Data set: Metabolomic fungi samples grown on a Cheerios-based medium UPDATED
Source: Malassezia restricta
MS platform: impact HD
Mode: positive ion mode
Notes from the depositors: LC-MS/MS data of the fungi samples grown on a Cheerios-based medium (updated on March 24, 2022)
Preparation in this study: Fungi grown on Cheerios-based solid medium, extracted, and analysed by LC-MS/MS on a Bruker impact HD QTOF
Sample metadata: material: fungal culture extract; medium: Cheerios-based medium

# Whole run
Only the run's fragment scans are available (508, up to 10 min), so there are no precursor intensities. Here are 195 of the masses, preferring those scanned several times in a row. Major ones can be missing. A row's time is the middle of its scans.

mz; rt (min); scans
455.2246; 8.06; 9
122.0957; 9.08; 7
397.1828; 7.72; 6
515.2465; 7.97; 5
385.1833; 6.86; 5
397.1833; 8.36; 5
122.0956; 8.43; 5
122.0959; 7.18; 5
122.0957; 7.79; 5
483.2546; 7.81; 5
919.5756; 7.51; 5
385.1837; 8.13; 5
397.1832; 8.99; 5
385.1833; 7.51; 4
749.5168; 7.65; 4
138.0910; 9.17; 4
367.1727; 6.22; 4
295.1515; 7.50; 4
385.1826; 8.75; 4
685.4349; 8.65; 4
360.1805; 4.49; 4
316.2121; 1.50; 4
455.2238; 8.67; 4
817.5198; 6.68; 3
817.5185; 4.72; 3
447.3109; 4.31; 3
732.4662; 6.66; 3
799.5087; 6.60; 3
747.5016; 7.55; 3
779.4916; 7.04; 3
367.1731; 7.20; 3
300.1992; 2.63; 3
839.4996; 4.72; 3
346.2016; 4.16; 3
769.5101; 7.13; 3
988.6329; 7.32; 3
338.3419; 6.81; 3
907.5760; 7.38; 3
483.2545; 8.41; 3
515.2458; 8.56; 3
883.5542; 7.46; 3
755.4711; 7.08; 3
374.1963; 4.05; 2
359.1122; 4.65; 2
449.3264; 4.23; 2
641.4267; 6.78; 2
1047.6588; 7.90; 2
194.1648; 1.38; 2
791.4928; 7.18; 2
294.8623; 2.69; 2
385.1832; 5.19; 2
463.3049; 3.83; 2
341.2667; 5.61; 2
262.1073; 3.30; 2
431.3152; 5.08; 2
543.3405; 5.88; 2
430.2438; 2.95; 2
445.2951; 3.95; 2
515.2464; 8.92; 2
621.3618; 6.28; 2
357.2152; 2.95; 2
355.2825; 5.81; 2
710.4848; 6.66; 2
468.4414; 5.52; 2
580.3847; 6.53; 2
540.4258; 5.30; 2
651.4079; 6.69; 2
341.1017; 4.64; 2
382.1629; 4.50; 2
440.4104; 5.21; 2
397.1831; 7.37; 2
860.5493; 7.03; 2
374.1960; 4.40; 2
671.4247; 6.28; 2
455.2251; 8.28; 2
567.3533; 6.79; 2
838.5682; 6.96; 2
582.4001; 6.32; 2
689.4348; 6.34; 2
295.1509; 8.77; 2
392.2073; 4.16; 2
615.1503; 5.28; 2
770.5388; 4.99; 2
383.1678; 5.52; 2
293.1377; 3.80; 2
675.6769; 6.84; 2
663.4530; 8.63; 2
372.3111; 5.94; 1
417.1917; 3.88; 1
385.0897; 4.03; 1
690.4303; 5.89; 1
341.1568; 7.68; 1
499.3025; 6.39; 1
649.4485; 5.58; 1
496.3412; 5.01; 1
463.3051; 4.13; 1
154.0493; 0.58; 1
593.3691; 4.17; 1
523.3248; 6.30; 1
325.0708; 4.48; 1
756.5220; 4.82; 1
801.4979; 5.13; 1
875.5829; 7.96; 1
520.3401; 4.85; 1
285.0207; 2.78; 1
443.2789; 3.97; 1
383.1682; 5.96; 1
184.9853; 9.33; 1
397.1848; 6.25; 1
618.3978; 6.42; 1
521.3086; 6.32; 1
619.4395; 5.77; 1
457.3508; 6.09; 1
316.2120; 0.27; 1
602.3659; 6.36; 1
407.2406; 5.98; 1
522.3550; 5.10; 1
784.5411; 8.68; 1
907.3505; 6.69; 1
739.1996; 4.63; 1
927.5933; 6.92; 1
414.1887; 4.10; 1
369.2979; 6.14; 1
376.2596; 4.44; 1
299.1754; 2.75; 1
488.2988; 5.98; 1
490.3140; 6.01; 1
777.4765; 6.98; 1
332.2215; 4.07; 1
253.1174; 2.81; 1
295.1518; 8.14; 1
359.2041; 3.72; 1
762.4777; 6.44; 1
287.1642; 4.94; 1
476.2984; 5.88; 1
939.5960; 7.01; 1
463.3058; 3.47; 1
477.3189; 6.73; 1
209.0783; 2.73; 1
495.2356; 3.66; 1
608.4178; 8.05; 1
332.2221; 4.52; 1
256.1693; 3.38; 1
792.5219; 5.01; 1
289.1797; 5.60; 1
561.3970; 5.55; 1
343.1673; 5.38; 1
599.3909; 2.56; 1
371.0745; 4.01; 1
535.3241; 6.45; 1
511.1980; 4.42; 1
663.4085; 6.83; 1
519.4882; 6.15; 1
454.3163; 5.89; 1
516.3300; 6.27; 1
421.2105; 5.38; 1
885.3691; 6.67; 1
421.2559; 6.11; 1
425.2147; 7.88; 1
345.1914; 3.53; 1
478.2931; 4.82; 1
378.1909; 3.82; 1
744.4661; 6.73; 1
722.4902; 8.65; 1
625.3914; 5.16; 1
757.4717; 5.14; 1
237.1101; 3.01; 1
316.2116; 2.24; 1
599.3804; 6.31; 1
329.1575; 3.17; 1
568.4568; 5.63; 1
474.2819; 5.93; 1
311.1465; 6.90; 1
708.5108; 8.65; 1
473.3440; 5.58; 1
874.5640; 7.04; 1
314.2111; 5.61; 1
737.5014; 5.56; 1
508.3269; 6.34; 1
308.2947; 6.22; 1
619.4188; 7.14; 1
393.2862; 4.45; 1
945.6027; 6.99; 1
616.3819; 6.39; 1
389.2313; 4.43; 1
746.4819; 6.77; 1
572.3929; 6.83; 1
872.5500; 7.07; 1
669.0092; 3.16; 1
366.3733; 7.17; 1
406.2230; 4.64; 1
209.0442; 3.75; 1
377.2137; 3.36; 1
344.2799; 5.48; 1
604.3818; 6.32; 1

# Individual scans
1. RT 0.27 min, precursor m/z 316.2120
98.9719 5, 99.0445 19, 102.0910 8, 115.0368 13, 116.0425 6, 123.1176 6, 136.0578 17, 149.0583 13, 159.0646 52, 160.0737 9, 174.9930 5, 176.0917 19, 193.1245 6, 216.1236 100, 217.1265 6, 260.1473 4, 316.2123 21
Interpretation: [M+H]+ of C16H29NO5; a weak lead is COC(=O)CCC(=O)OCCN1C(C)(C)CC(O)CC1(C)C or something close to it.
Possible structures for C16H29NO5 [M+H]+ (probability):
- 37% COC(=O)CCC(=O)OCCN1C(C)(C)CC(O)CC1(C)C
- 6% C=C(CC(=O)OC)OOCCN1C(C)(C)CC(O)CC1(C)C
- 3% COC(=O)CCC(=O)OCCN1C(C)(C)CCC(O)C1(C)C
- 54% other
Peak formulas, by exact mass:
- 316.2123 = C16H30NO5+ precursor
- 260.1473 = C12H22NO5+ (loss of C4H8)
- 216.1236 = C10H18NO4+ (loss of C6H12O)
- 176.0917 = C7H14NO4+ (loss of C9H16O)
- 159.0646 = C7H11O4+ (loss of C9H19NO)
- 149.0583 = C9H9O2+
- 123.1176 = C9H15+ (loss of C7H15NO5)
- 102.0910 = C5H12NO+
- 99.0445 = C5H7O2+

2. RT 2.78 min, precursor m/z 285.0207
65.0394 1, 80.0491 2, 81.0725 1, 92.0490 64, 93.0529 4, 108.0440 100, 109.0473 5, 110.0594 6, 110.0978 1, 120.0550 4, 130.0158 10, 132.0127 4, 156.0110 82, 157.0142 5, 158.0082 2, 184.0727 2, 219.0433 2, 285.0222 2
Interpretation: C10H9ClN4O2S, seen as [M+H]+. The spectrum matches Sulfachloropyridazine, c1cc(N)ccc1S(=O)(=O)Nc1ccc(Cl)nn1 (MSI level 2).
Peak formulas, by exact mass:
- 285.0222 = C10H10ClN4O2S+ precursor
- 156.0110 = C6H6NO2S+ (loss of C4H4ClN3)
- 130.0158 = C4H5ClN3+ (loss of C6H5NO2S)
- 120.0550 = C6H6N3+ (loss of C4H4ClNO2S)
- 110.0594 = C6H8NO+ (loss of C4H2ClN3OS)
- 108.0440 = C6H6NO+ (loss of C4H4ClN3OS)
- 92.0490 = C6H6N+ (loss of C4H4ClN3O2S)
- 80.0491 = C5H6N+
- 65.0394 = C5H5+

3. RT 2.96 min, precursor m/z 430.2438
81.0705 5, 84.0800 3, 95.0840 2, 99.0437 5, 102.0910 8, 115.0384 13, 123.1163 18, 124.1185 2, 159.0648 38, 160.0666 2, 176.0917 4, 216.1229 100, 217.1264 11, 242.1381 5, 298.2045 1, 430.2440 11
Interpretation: Likely COC(=O)CCC(=O)OCCN1C(C)(C)CC(OC(=O)CCC(=O)OC)CC1(C)C (C21H35NO8, [M+H]+).
Possible structures for C21H35NO8 [M+H]+ (probability):
- 78% COC(=O)CCC(=O)OCCN1C(C)(C)CC(OC(=O)CCC(=O)OC)CC1(C)C
- 22% other
Peak formulas, by exact mass:
- 430.2440 = C21H36NO8+ precursor
- 242.1381 = C12H20NO4+ (loss of C9H16O4)
- 216.1229 = C10H18NO4+
- 159.0648 = C7H11O4+
- 123.1163 = C9H15+
- 115.0384 = C5H7O3+
- 102.0910 = C5H12NO+
- 99.0437 = C5H7O2+
- 81.0705 = C6H9+

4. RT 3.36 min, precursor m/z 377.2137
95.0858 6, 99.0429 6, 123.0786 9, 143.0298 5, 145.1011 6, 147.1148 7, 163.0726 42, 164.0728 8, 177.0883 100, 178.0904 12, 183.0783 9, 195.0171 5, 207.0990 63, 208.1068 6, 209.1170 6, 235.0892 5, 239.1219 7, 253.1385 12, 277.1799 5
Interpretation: C14H28N6O6, [M+H]+: C(OC)N(COC)c1nc(N(CO)COC)nc(N(COC)COC)n1 or an isomer (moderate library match).
Peak formulas, by exact mass:
- 253.1385 = C9H21N2O6+ (loss of C5H8N4)
- 207.0990 = C8H11N6O+
- 177.0883 = C7H9N6+
- 163.0726 = C6H7N6+
- 99.0429 = C5H7O2+
- 95.0858 = C7H11+

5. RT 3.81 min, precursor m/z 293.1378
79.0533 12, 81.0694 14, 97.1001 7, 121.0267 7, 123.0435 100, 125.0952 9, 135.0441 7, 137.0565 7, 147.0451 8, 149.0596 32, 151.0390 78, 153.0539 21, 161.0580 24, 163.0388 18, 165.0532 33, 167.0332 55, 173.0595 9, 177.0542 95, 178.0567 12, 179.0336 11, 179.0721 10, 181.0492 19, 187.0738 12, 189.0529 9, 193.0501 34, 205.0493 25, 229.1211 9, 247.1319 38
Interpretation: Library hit: curvularin; C16H20O5; [M+H]+; CC1CCCCCC(=O)c2c(O)cc(O)cc2CC(=O)O1. Stereochemistry is not determined.
Peak formulas, by exact mass:
- 247.1319 = C15H19O3+ (loss of CH2O2)
- 229.1211 = C15H17O2+ (loss of CH2O2 + H2O)
- 205.0493 = C11H9O4+ (loss of C5H12O)
- 193.0501 = C10H9O4+ (loss of C6H12O)
- 187.0738 = C12H11O2+ (loss of C4H10O3)
- 181.0492 = C9H9O4+ (loss of C7H12O)
- 179.0336 = C9H7O4+ (loss of C7H14O)
- 177.0542 = C10H9O3+ (loss of C6H12O2)
- 173.0595 = C11H9O2+ (loss of C5H12O3)
- 167.0332 = C8H7O4+ (loss of C8H14O)
- 165.0532 = C9H9O3+ (loss of C7H12O2)
- 163.0388 = C9H7O3+ (loss of C7H14O2)
- 153.0539 = C8H9O3+ (loss of C8H12O2)
- 151.0390 = C8H7O3+ (loss of C8H14O2)
- 149.0596 = C9H9O2+ (loss of C7H12O3)
- 135.0441 = C8H7O2+ (loss of C8H14O3)
- 125.0952 = C8H13O+ (loss of C8H8O4)
- 81.0694 = C6H9+
- 79.0533 = C6H7+

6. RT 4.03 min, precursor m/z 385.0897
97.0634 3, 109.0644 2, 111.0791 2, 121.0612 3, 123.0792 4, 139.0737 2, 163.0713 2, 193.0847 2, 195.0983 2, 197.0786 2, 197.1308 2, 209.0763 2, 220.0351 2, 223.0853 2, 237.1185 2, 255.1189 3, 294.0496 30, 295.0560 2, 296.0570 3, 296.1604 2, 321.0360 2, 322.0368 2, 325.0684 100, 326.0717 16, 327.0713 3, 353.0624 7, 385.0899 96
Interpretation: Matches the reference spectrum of methyl asterrate. Formula C18H18O8, ion [M+Na]+, structure COC(=O)c1cc(O)cc(OC)c1Oc1cc(C)cc(O)c1C(=O)OC.
Peak formulas, by exact mass:
- 385.0899 = C18H18NaO8+ precursor
- 353.0624 = C17H14NaO7+ (loss of CH4O)
- 325.0684 = C16H14NaO6+ (loss of C2H4O2)
- 295.0560 = C15H12NaO5+ (loss of C3H6O3)

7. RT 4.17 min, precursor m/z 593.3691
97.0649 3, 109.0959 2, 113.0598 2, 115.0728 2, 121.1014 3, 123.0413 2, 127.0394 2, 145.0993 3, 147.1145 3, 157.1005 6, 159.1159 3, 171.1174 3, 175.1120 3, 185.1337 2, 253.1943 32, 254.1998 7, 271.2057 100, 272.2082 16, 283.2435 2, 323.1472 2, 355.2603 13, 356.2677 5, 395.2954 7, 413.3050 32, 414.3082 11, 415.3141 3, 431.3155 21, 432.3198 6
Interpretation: [M+H]+ of C33H52O9; a weak lead is CC1C2C(CC3C4CC=C5CC(O)CCC5(C)C4CCC32C)OC12CCC(C)(COC1OC(CO)C(O)C(O)C1O)O2 or something close to it. Class: Steroids and steroid derivatives.
Peak formulas, by exact mass:
- 431.3155 = C27H43O4+ (loss of C6H10O5)
- 413.3050 = C27H41O3+ (loss of C6H12O6)
- 395.2954 = C27H39O2+ (loss of C6H14O7)
- 355.2603 = C24H35O2+
- 271.2057 = C19H27O+
- 253.1943 = C19H25+
- 157.1005 = C12H13+

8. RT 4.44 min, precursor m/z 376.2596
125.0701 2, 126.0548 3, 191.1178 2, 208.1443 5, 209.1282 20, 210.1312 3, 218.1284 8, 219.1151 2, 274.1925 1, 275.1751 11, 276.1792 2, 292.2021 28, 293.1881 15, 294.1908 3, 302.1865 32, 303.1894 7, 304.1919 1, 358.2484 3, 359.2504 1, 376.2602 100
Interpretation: Likely CC(C)(C)C(=O)Nc1cc(NC(=O)C(C)(C)C)cc(NC(=O)C(C)(C)C)c1 (C21H33N3O3, [M+H]+).
Possible structures for C21H33N3O3 [M+H]+ (probability):
- 71% CC(C)(C)C(=O)Nc1cc(NC(=O)C(C)(C)C)cc(NC(=O)C(C)(C)C)c1
- 29% other
Peak formulas, by exact mass:
- 376.2602 = C21H34N3O3+ precursor
- 358.2484 = C21H32N3O2+ (loss of H2O)
- 302.1865 = C17H24N3O2+ (loss of C4H10O)
- 292.2021 = C16H26N3O2+ (loss of C5H8O)
- 275.1751 = C16H23N2O2+ (loss of C5H11NO)
- 218.1284 = C12H16N3O+ (loss of C9H18O2)
- 209.1282 = C11H17N2O2+ (loss of C10H17NO)
- 208.1443 = C11H18N3O+ (loss of C10H16O2)
- 191.1178 = C11H15N2O+ (loss of C10H19NO2)
- 126.0548 = C6H8NO2+
- 125.0701 = C6H9N2O+

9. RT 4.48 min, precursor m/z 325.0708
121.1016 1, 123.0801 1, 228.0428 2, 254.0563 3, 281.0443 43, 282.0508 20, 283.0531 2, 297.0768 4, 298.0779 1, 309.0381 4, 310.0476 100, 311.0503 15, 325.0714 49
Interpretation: Putatively Sterigmatocystin (C18H12O6, [M+H]+): c1(OC)cc2c(c3oc4cccc(O)c4c(=O)c13)C1C=COC1O2 No standard was run, so an isomer is possible.
Peak formulas, by exact mass:
- 325.0714 = C18H13O6+ precursor
- 310.0476 = C17H10O6+•
- 309.0381 = C17H9O6+ (loss of CH4)
- 297.0768 = C17H13O5+ (loss of CO)
- 282.0508 = C16H10O5+•
- 281.0443 = C16H9O5+ (loss of C2H4O)

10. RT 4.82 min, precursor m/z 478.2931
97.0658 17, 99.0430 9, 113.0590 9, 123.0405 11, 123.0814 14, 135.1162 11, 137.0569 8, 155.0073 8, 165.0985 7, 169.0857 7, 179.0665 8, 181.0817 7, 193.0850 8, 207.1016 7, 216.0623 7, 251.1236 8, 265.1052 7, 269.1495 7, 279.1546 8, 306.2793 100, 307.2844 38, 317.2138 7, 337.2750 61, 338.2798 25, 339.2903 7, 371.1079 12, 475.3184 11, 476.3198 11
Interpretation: LPE 18:2, C23H44NO7P, [M+H]+; lysophosphatidylethanolamine by its class-specific fragments. Double-bond position and branching are not determined.
Peak formulas, by exact mass:
- 339.2903 = C21H39O3+ (loss of C2H6NO4P)
- 337.2750 = C21H37O3+ (loss of C2H8NO4P)
- 306.2793 = C20H36NO+ (loss of C3H9O6P)
- 269.1495 = C11H26O5P+
- 216.0623 = C5H15NO6P+
- 207.1016 = C12H15O3+
- 193.0850 = C11H13O3+
- 169.0857 = C9H13O3+
- 135.1162 = C10H15+
- 113.0590 = C6H9O2+
- 99.0430 = C5H7O2+
- 97.0658 = C6H9O+

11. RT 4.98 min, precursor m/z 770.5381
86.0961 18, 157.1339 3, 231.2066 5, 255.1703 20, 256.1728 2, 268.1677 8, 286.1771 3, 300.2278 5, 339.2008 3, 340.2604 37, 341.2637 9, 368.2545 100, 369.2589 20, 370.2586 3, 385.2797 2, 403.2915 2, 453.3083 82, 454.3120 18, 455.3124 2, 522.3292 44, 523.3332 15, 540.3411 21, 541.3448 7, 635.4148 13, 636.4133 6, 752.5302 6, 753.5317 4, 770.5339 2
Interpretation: [M+H]+ of C38H71N7O9; a weak lead is CCCCCCCC(=O)NCC(=O)NC(C)C(=O)NC(CC(C)C)C(=O)NC(C)(C)C(=O)NC(CO)C(=O)NC(C(=O)NC(CO)CC(C)C)C(C)CC or something close to it.
Possible structures for C38H71N7O9 [M+H]+ (probability):
- 23% CCCCCCCC(=O)NCC(=O)NC(C)C(=O)NC(CC(C)C)C(=O)NC(C)(C)C(=O)NC(CO)C(=O)NC(C(=O)NC(CO)CC(C)C)C(C)CC
- 77% other
Peak formulas, by exact mass:
- 770.5339 = C38H72N7O9+ precursor
- 752.5302 = C38H70N7O8+ (loss of H2O)
- 540.3411 = C26H46N5O7+
- 522.3292 = C26H44N5O6+
- 453.3083 = C23H41N4O5+
- 300.2278 = C15H30N3O3+
- 255.1703 = C13H23N2O3+
- 231.2066 = C12H27N2O2+
- 86.0961 = C5H12N+

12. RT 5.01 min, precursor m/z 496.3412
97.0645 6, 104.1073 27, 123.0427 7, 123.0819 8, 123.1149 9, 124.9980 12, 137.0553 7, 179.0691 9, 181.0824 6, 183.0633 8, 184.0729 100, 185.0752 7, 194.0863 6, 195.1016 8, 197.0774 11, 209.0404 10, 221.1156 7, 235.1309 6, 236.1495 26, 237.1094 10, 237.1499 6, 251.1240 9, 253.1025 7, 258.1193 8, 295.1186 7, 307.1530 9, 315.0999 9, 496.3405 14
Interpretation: Fragments are those of a lysophosphatidylcholine. Mass fits LPC 16:0, C24H50NO7P, as [M+H]+.
Peak formulas, by exact mass:
- 496.3405 = C24H51NO7P+ precursor
- 235.1309 = C14H19O3+
- 221.1156 = C13H17O3+
- 195.1016 = C11H15O3+
- 184.0729 = C5H15NO4P+
- 179.0691 = C10H11O3+
- 104.1073 = C5H14NO+
- 97.0645 = C6H9O+

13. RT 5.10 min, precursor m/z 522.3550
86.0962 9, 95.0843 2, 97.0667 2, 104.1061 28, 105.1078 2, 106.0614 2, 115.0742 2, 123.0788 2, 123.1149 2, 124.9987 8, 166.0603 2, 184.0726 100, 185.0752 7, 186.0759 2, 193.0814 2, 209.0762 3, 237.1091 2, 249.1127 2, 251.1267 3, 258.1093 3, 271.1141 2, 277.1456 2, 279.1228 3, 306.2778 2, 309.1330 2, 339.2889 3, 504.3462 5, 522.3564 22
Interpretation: Lipid: LPC 18:1 (C26H52NO7P, [M+H]+). The chain is known only by its carbons and double bonds.
Peak formulas, by exact mass:
- 522.3564 = C26H53NO7P+ precursor
- 504.3462 = C26H51NO6P+ (loss of H2O)
- 184.0726 = C5H15NO4P+
- 124.9987 = C2H6O4P+
- 104.1061 = C5H14NO+
- 86.0962 = C5H12N+

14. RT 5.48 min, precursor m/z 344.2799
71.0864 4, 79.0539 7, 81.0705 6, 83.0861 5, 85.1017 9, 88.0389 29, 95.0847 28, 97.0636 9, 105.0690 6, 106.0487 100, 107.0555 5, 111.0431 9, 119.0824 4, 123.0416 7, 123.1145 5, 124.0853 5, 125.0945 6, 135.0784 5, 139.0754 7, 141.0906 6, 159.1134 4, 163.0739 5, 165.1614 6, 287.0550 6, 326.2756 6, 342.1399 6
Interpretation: Tentative: Ser-C16:0 (C19H37NO4, [M+H]+), CCCCCCCCCCCCCCCC(=O)NC(CO)C(=O)O, or a close isomer. Chain isomers are possible.
Peak formulas, by exact mass:
- 106.0487 = C3H8NO3+
- 95.0847 = C7H11+
- 88.0389 = C3H6NO2+
- 85.1017 = C6H13+
- 83.0861 = C6H11+
- 81.0705 = C6H9+

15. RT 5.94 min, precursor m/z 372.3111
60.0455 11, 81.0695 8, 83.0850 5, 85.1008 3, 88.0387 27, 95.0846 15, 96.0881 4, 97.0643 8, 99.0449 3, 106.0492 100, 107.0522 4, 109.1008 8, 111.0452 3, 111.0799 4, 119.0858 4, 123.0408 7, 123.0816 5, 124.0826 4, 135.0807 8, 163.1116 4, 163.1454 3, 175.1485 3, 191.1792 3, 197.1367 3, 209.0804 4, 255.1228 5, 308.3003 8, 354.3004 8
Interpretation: Level 3: C21H41NO4 | [M+H]+ | Ser-C18:0 or isomer | C(CCC)CCCCCCCCCCCCCC(=O)NC(CO)C(=O)O The spectrum does not place double bonds or branches.
Peak formulas, by exact mass:
- 354.3004 = C21H40NO3+ (loss of H2O)
- 109.1008 = C8H13+
- 106.0492 = C3H8NO3+
- 95.0846 = C7H11+
- 88.0387 = C3H6NO2+
- 85.1008 = C6H13+
- 83.0850 = C6H11+
- 81.0695 = C6H9+

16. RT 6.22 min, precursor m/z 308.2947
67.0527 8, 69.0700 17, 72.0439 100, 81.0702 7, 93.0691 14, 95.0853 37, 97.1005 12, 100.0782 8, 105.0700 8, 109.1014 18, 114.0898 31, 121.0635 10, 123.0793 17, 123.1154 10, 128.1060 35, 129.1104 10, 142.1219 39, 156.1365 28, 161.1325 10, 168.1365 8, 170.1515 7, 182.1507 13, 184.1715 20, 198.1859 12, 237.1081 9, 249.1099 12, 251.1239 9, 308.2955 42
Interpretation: A weak lead: FA 18:2 amide of dimethylamine, C20H37NO, [M+H]+.
Peak formulas, by exact mass:
- 308.2955 = C20H38NO+ precursor
- 198.1859 = C12H24NO+ (loss of C8H14)
- 161.1325 = C12H17+
- 142.1219 = C8H16NO+ (loss of C12H22)
- 128.1060 = C7H14NO+ (loss of C13H24)
- 123.1154 = C9H15+ (loss of C11H23NO)
- 121.0635 = C8H9O+
- 109.1014 = C8H13+ (loss of C12H25NO)
- 105.0700 = C8H9+
- 97.1005 = C7H13+
- 95.0853 = C7H11+
- 93.0691 = C7H9+
- 81.0702 = C6H9+
- 72.0439 = C3H6NO+
- 69.0700 = C5H9+

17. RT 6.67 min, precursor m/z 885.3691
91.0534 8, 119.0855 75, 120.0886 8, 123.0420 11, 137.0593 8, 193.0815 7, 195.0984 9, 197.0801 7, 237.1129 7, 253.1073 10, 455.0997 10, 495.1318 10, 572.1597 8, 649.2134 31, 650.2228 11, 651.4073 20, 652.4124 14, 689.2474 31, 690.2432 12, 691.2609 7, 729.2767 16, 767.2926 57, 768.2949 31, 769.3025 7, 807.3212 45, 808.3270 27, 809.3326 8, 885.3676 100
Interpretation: Tentatively CC(C)(c1ccccc1)c1ccc(OP2(=O)OCC3(CO2)COP(=O)(Oc2ccc(C(C)(C)c4ccccc4)cc2C(C)(C)c2ccccc2)OC3)c(C(C)(C)c2ccccc2)c1 (C53H58O8P2, [M+H]+).
Possible structures for C53H58O8P2 [M+H]+ (probability):
- 51% CC(C)(c1ccccc1)c1ccc(OP2(=O)OCC3(CO2)COP(=O)(Oc2ccc(C(C)(C)c4ccccc4)cc2C(C)(C)c2ccccc2)OC3)c(C(C)(C)c2ccccc2)c1
- 49% other
Peak formulas, by exact mass:
- 885.3676 = C53H59O8P2+ precursor
- 808.3270 = C47H54O8P2+•
- 807.3212 = C47H53O8P2+ (loss of C6H6)
- 729.2767 = C41H47O8P2+ (loss of C12H12)
- 690.2432 = C45H40O3P2+•
- 253.1073 = C13H17O5+
- 197.0801 = C10H13O4+
- 119.0855 = C9H11+
- 91.0534 = C7H7+

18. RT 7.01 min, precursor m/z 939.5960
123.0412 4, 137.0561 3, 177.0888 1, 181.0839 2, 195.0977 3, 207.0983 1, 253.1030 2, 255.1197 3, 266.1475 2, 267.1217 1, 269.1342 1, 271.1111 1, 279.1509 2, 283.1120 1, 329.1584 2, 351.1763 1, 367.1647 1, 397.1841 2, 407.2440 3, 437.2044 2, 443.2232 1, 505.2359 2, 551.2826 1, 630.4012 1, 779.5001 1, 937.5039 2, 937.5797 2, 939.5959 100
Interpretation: Tentatively CC(C)(C)c1cc(CCC(=O)OCC(CO)(COC(=O)CCc2cc(C(C)(C)C)c(O)c(C(C)(C)C)c2)COC(=O)CCc2cc(C(C)(C)C)c(O)c(C(C)(C)C)c2)cc(C(C)(C)C)c1O (C56H84O10, [M+Na]+). Another ion of the same compound would help confirm this.
Peak formulas, by exact mass:
- 939.5959 = C56H84NaO10+ precursor
- 779.5001 = C45H72NaO9+ (loss of C11H12O)
- 630.4012 = C42H55NaO3+•
- 437.2044 = C28H30NaO3+
- 407.2440 = C23H35O6+
- 367.1647 = C24H24NaO2+
- 283.1120 = C21H15O+
- 271.1111 = C20H15O+
- 269.1342 = C12H22NaO5+
- 255.1197 = C11H20NaO5+
- 253.1030 = C11H18NaO5+
- 207.0983 = C10H16NaO3+
- 195.0977 = C9H16NaO3+
- 177.0888 = C9H14NaO2+

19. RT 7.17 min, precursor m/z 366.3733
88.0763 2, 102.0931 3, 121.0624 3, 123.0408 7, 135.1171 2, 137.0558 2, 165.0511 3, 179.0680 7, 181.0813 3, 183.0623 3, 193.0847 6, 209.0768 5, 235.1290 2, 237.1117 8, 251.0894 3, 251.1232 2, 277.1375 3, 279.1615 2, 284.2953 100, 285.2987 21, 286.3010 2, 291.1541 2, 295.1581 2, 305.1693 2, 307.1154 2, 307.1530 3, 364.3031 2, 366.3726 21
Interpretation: [M+H]+ of C24H47NO; a weak lead is N-cyclohexyloctadecanamide, CCCCCCCCCCCCCCCCCC(=O)NC1CCCCC1 or something close to it. This scan alone may not settle the call.
Peak formulas, by exact mass:
- 366.3726 = C24H48NO+ precursor
- 284.2953 = C18H38NO+ (loss of C6H10)

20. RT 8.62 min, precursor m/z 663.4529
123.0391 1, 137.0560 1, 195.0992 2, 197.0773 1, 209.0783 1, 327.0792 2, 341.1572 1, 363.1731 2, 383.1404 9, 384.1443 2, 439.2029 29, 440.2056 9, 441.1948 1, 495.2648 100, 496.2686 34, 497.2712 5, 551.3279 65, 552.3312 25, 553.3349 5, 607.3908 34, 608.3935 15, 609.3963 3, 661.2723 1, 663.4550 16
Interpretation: Neutral formula C42H63O4P ([M+H]+); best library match Tris(2,4-di-tert-butylphenyl)phosphate, SMILES CC(C)(C)c1ccc(OP(=O)(Oc2ccc(C(C)(C)C)cc2C(C)(C)C)Oc2ccc(C(C)(C)C)cc2C(C)(C)C)c(C(C)(C)C)c1. Belongs to Organic phosphoric acids and derivatives.
Peak formulas, by exact mass:
- 663.4550 = C42H64O4P+ precursor
- 607.3908 = C38H56O4P+ (loss of C4H8)
- 551.3279 = C34H48O4P+ (loss of C8H16)
- 495.2648 = C30H40O4P+ (loss of C12H24)
- 439.2029 = C26H32O4P+
- 383.1404 = C22H24O4P+

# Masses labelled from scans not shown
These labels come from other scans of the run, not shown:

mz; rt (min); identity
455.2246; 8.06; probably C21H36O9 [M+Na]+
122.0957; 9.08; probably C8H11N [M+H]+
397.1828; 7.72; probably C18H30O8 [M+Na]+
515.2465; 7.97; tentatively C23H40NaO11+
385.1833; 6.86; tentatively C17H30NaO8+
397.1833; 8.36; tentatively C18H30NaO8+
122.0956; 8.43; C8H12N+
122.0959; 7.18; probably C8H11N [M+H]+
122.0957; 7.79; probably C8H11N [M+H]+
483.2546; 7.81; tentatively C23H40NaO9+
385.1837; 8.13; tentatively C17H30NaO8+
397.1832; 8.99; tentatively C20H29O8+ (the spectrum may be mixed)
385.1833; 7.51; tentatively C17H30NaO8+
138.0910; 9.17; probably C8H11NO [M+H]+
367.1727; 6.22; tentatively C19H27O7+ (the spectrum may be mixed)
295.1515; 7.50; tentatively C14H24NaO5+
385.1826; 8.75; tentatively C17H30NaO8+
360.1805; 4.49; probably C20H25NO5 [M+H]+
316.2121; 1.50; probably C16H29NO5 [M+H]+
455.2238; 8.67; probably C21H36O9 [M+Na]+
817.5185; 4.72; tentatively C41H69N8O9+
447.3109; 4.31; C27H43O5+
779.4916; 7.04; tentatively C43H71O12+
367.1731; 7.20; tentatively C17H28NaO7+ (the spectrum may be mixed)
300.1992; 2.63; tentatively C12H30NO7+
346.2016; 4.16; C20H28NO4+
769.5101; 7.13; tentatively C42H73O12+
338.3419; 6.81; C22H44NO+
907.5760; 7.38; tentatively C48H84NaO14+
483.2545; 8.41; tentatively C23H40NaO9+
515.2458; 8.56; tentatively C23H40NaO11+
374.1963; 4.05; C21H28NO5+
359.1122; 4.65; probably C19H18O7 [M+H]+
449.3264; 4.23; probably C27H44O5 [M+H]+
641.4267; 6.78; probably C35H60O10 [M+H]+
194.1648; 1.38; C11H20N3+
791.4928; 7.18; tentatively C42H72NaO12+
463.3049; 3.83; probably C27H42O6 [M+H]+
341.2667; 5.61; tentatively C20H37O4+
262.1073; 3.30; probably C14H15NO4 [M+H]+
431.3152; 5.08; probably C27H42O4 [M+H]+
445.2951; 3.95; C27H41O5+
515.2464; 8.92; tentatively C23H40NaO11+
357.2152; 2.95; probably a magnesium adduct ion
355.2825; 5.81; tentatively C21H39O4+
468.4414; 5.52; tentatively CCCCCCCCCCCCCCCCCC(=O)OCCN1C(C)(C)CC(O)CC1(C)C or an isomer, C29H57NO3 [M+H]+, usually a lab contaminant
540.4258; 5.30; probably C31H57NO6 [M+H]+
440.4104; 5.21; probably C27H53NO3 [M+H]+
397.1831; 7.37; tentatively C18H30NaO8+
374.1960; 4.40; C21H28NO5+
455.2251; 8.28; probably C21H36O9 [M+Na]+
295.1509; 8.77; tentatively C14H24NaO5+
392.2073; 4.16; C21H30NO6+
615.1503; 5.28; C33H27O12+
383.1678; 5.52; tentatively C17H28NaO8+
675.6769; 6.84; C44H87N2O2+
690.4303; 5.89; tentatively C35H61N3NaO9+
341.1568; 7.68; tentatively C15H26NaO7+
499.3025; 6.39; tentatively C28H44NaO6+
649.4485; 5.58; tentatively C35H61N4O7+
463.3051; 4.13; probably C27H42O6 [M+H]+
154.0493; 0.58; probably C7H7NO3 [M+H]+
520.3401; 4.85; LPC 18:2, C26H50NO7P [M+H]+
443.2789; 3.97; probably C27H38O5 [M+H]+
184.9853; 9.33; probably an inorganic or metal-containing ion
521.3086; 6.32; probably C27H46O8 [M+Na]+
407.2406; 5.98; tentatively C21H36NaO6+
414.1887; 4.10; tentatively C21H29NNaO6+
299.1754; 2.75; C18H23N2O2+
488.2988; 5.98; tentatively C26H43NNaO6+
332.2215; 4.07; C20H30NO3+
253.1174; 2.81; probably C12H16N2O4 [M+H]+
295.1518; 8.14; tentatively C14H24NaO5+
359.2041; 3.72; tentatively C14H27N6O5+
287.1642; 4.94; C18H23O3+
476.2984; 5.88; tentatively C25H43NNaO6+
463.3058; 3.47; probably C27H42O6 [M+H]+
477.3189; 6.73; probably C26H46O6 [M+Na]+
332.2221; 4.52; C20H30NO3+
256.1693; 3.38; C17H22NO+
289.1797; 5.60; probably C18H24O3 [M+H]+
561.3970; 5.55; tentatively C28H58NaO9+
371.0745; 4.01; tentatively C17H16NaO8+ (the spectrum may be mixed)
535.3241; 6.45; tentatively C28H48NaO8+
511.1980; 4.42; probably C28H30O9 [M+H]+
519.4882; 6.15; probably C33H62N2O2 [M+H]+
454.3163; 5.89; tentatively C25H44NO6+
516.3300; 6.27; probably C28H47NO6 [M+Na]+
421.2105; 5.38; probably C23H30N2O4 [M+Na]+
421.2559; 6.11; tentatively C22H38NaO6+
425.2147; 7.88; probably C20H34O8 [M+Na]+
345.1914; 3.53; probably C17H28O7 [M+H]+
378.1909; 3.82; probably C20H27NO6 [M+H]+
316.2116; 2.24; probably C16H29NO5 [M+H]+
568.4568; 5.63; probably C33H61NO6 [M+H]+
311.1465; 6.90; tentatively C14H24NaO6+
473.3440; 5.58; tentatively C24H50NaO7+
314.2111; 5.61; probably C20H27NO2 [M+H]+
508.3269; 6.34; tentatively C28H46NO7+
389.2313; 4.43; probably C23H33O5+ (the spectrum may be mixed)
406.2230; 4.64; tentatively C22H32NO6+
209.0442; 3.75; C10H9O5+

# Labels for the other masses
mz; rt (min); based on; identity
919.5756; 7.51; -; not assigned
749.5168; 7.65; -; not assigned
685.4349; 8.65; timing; probably [M+Na]+ of the molecule that gives 663.4530 (putatively Tris(2,4-di-tert-butylphenyl)phosphate), usually a lab contaminant
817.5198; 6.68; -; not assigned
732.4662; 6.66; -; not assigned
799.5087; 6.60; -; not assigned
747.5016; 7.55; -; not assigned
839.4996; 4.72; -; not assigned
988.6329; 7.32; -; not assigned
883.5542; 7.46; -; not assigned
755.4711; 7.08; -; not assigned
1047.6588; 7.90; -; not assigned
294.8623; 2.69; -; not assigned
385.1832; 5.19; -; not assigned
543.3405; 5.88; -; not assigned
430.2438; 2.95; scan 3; likely COC(=O)CCC(=O)OCCN1C(C)(C)CC(OC(=O)CCC(=O)OC)CC1(C)C, C21H35NO8 [M+H]+, usually a lab contaminant
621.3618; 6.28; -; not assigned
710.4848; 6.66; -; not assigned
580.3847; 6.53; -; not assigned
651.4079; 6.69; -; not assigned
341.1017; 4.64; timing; probably [M+H-H2O]+ of the molecule that gives 359.1122 (C19H18O7)
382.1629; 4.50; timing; probably [M+Na]+ of the molecule that gives 360.1805 (C20H25NO5)
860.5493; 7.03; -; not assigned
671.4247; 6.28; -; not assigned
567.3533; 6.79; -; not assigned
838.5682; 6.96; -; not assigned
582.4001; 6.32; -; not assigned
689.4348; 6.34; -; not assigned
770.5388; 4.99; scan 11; tentatively CCCCCCCC(=O)NCC(=O)NC(C)C(=O)NC(CC(C)C)C(=O)NC(C)(C)C(=O)NC(CO)C(=O)NC(C(=O)NC(CO)CC(C)C)C(C)CC or an isomer, C38H71N7O9 [M+H]+
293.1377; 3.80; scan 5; putatively curvularin, C16H20O5 [M+H]+
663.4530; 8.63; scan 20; putatively Tris(2,4-di-tert-butylphenyl)phosphate, C42H63O4P [M+H]+, usually a lab contaminant
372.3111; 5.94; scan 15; tentatively Ser-C18:0 or an isomer, C21H41NO4 [M+H]+
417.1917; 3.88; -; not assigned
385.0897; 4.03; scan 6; putatively methyl asterrate, C18H18O8 [M+Na]+
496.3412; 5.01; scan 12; LPC 16:0, C24H50NO7P [M+H]+
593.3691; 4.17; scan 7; tentatively CC1C2C(CC3C4CC=C5CC(O)CCC5(C)C4CCC32C)OC12CCC(C)(COC1OC(CO)C(O)C(O)C1O)O2 or an isomer, C33H52O9 [M+H]+
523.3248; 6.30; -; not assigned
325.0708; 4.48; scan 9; putatively Sterigmatocystin, C18H12O6 [M+H]+
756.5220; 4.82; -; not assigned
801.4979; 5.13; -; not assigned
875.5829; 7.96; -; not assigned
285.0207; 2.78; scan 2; putatively Sulfachloropyridazine, C10H9ClN4O2S [M+H]+, often an added standard
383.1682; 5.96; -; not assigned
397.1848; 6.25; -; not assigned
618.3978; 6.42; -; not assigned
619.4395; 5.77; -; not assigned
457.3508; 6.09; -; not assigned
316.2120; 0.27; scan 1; tentatively COC(=O)CCC(=O)OCCN1C(C)(C)CC(O)CC1(C)C or an isomer, C16H29NO5 [M+H]+, usually a lab contaminant
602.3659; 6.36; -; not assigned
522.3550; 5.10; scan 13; LPC 18:1, C26H52NO7P [M+H]+
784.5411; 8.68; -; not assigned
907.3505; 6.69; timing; probably [M+Na]+ of the molecule that gives 885.3691 (C53H58O8P2), usually a lab contaminant
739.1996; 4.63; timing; probably [2M+Na]+ of the molecule that gives 359.1122 (C19H18O7)
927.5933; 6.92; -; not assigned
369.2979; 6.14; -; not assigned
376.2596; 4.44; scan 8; likely CC(C)(C)C(=O)Nc1cc(NC(=O)C(C)(C)C)cc(NC(=O)C(C)(C)C)c1, C21H33N3O3 [M+H]+, usually a lab contaminant
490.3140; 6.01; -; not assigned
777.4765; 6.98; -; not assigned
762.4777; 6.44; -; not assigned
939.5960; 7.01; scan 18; tentatively CC(C)(C)c1cc(CCC(=O)OCC(CO)(COC(=O)CCc2cc(C(C)(C)C)c(O)c(C(C)(C)C)c2)COC(=O)CCc2cc(C(C)(C)C)c(O)c(C(C)(C)C)c2)cc(C(C)(C)C)c1O, C56H84O10 [M+Na]+, usually a lab contaminant
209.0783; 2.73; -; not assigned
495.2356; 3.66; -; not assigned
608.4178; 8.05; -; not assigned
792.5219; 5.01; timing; probably [M+Na]+ of the molecule that gives 770.5388 (C38H71N7O9)
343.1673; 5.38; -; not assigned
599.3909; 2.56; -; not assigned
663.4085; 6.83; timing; probably [M+Na]+ of the molecule that gives 641.4267 (C35H60O10)
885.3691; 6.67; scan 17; tentatively CC(C)(c1ccccc1)c1ccc(OP2(=O)OCC3(CO2)COP(=O)(Oc2ccc(C(C)(C)c4ccccc4)cc2C(C)(C)c2ccccc2)OC3)c(C(C)(C)c2ccccc2)c1, C53H58O8P2 [M+H]+, usually a lab contaminant
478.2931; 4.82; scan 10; LPE 18:2, C23H44NO7P [M+H]+
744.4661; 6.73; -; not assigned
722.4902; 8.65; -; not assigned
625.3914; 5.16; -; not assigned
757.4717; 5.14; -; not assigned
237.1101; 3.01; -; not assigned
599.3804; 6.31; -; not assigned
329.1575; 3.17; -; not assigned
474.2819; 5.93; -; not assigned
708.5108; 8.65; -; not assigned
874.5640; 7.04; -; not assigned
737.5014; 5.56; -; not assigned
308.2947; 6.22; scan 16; tentatively FA 18:2 amide of dimethylamine, C20H37NO [M+H]+
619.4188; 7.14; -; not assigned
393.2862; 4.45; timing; probably [M+NH4]+ of the molecule that gives 376.2596 (C21H33N3O3), usually a lab contaminant
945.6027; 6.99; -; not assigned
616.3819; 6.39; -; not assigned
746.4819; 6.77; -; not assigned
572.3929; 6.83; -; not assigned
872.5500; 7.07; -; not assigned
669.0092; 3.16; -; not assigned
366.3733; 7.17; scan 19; tentatively N-cyclohexyloctadecanamide or an isomer, C24H47NO [M+H]+, usually a lab contaminant
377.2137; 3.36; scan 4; tentatively COCN(CO)c1nc(N(COC)COC)nc(N(COC)COC)n1 or an isomer, C14H28N6O6 [M+H]+, usually a lab contaminant
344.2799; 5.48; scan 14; tentatively Ser-C16:0 or an isomer, C19H37NO4 [M+H]+
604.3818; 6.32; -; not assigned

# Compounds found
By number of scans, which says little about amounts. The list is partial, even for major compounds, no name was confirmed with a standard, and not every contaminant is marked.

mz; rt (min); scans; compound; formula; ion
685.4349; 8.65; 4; putatively Tris(2,4-di-tert-butylphenyl)phosphate, usually a lab contaminant; C42H63O4P; probably [M+Na]+
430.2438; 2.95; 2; likely COC(=O)CCC(=O)OCCN1C(C)(C)CC(OC(=O)CCC(=O)OC)CC1(C)C, usually a lab contaminant; C21H35NO8; [M+H]+
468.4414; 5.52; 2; tentatively CCCCCCCCCCCCCCCCCC(=O)OCCN1C(C)(C)CC(O)CC1(C)C or an isomer, usually a lab contaminant; C29H57NO3; [M+H]+
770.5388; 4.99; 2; tentatively CCCCCCCC(=O)NCC(=O)NC(C)C(=O)NC(CC(C)C)C(=O)NC(C)(C)C(=O)NC(CO)C(=O)NC(C(=O)NC(CO)CC(C)C)C(C)CC or an isomer; C38H71N7O9; [M+H]+
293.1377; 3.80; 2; putatively curvularin; C16H20O5; [M+H]+
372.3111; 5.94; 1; tentatively Ser-C18:0 or an isomer; C21H41NO4; [M+H]+
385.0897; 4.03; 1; putatively methyl asterrate; C18H18O8; [M+Na]+
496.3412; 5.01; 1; LPC 16:0; C24H50NO7P; [M+H]+
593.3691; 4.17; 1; tentatively CC1C2C(CC3C4CC=C5CC(O)CCC5(C)C4CCC32C)OC12CCC(C)(COC1OC(CO)C(O)C(O)C1O)O2 or an isomer; C33H52O9; [M+H]+
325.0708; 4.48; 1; putatively Sterigmatocystin; C18H12O6; [M+H]+
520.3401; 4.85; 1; LPC 18:2; C26H50NO7P; [M+H]+
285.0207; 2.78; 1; putatively Sulfachloropyridazine, often an added standard; C10H9ClN4O2S; [M+H]+
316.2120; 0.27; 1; tentatively COC(=O)CCC(=O)OCCN1C(C)(C)CC(O)CC1(C)C or an isomer, usually a lab contaminant; C16H29NO5; [M+H]+
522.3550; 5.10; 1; LPC 18:1; C26H52NO7P; [M+H]+
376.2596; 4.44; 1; likely CC(C)(C)C(=O)Nc1cc(NC(=O)C(C)(C)C)cc(NC(=O)C(C)(C)C)c1, usually a lab contaminant; C21H33N3O3; [M+H]+
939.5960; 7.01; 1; tentatively CC(C)(C)c1cc(CCC(=O)OCC(CO)(COC(=O)CCc2cc(C(C)(C)C)c(O)c(C(C)(C)C)c2)COC(=O)CCc2cc(C(C)(C)C)c(O)c(C(C)(C)C)c2)cc(C(C)(C)C)c1O, usually a lab contaminant; C56H84O10; [M+Na]+
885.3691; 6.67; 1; tentatively CC(C)(c1ccccc1)c1ccc(OP2(=O)OCC3(CO2)COP(=O)(Oc2ccc(C(C)(C)c4ccccc4)cc2C(C)(C)c2ccccc2)OC3)c(C(C)(C)c2ccccc2)c1, usually a lab contaminant; C53H58O8P2; [M+H]+
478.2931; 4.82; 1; LPE 18:2; C23H44NO7P; [M+H]+
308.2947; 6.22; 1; tentatively FA 18:2 amide of dimethylamine; C20H37NO; [M+H]+
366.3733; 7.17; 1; tentatively N-cyclohexyloctadecanamide or an isomer, usually a lab contaminant; C24H47NO; [M+H]+
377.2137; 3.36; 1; tentatively COCN(CO)c1nc(N(COC)COC)nc(N(COC)COC)n1 or an isomer, usually a lab contaminant; C14H28N6O6; [M+H]+
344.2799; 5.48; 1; tentatively Ser-C16:0 or an isomer; C19H37NO4; [M+H]+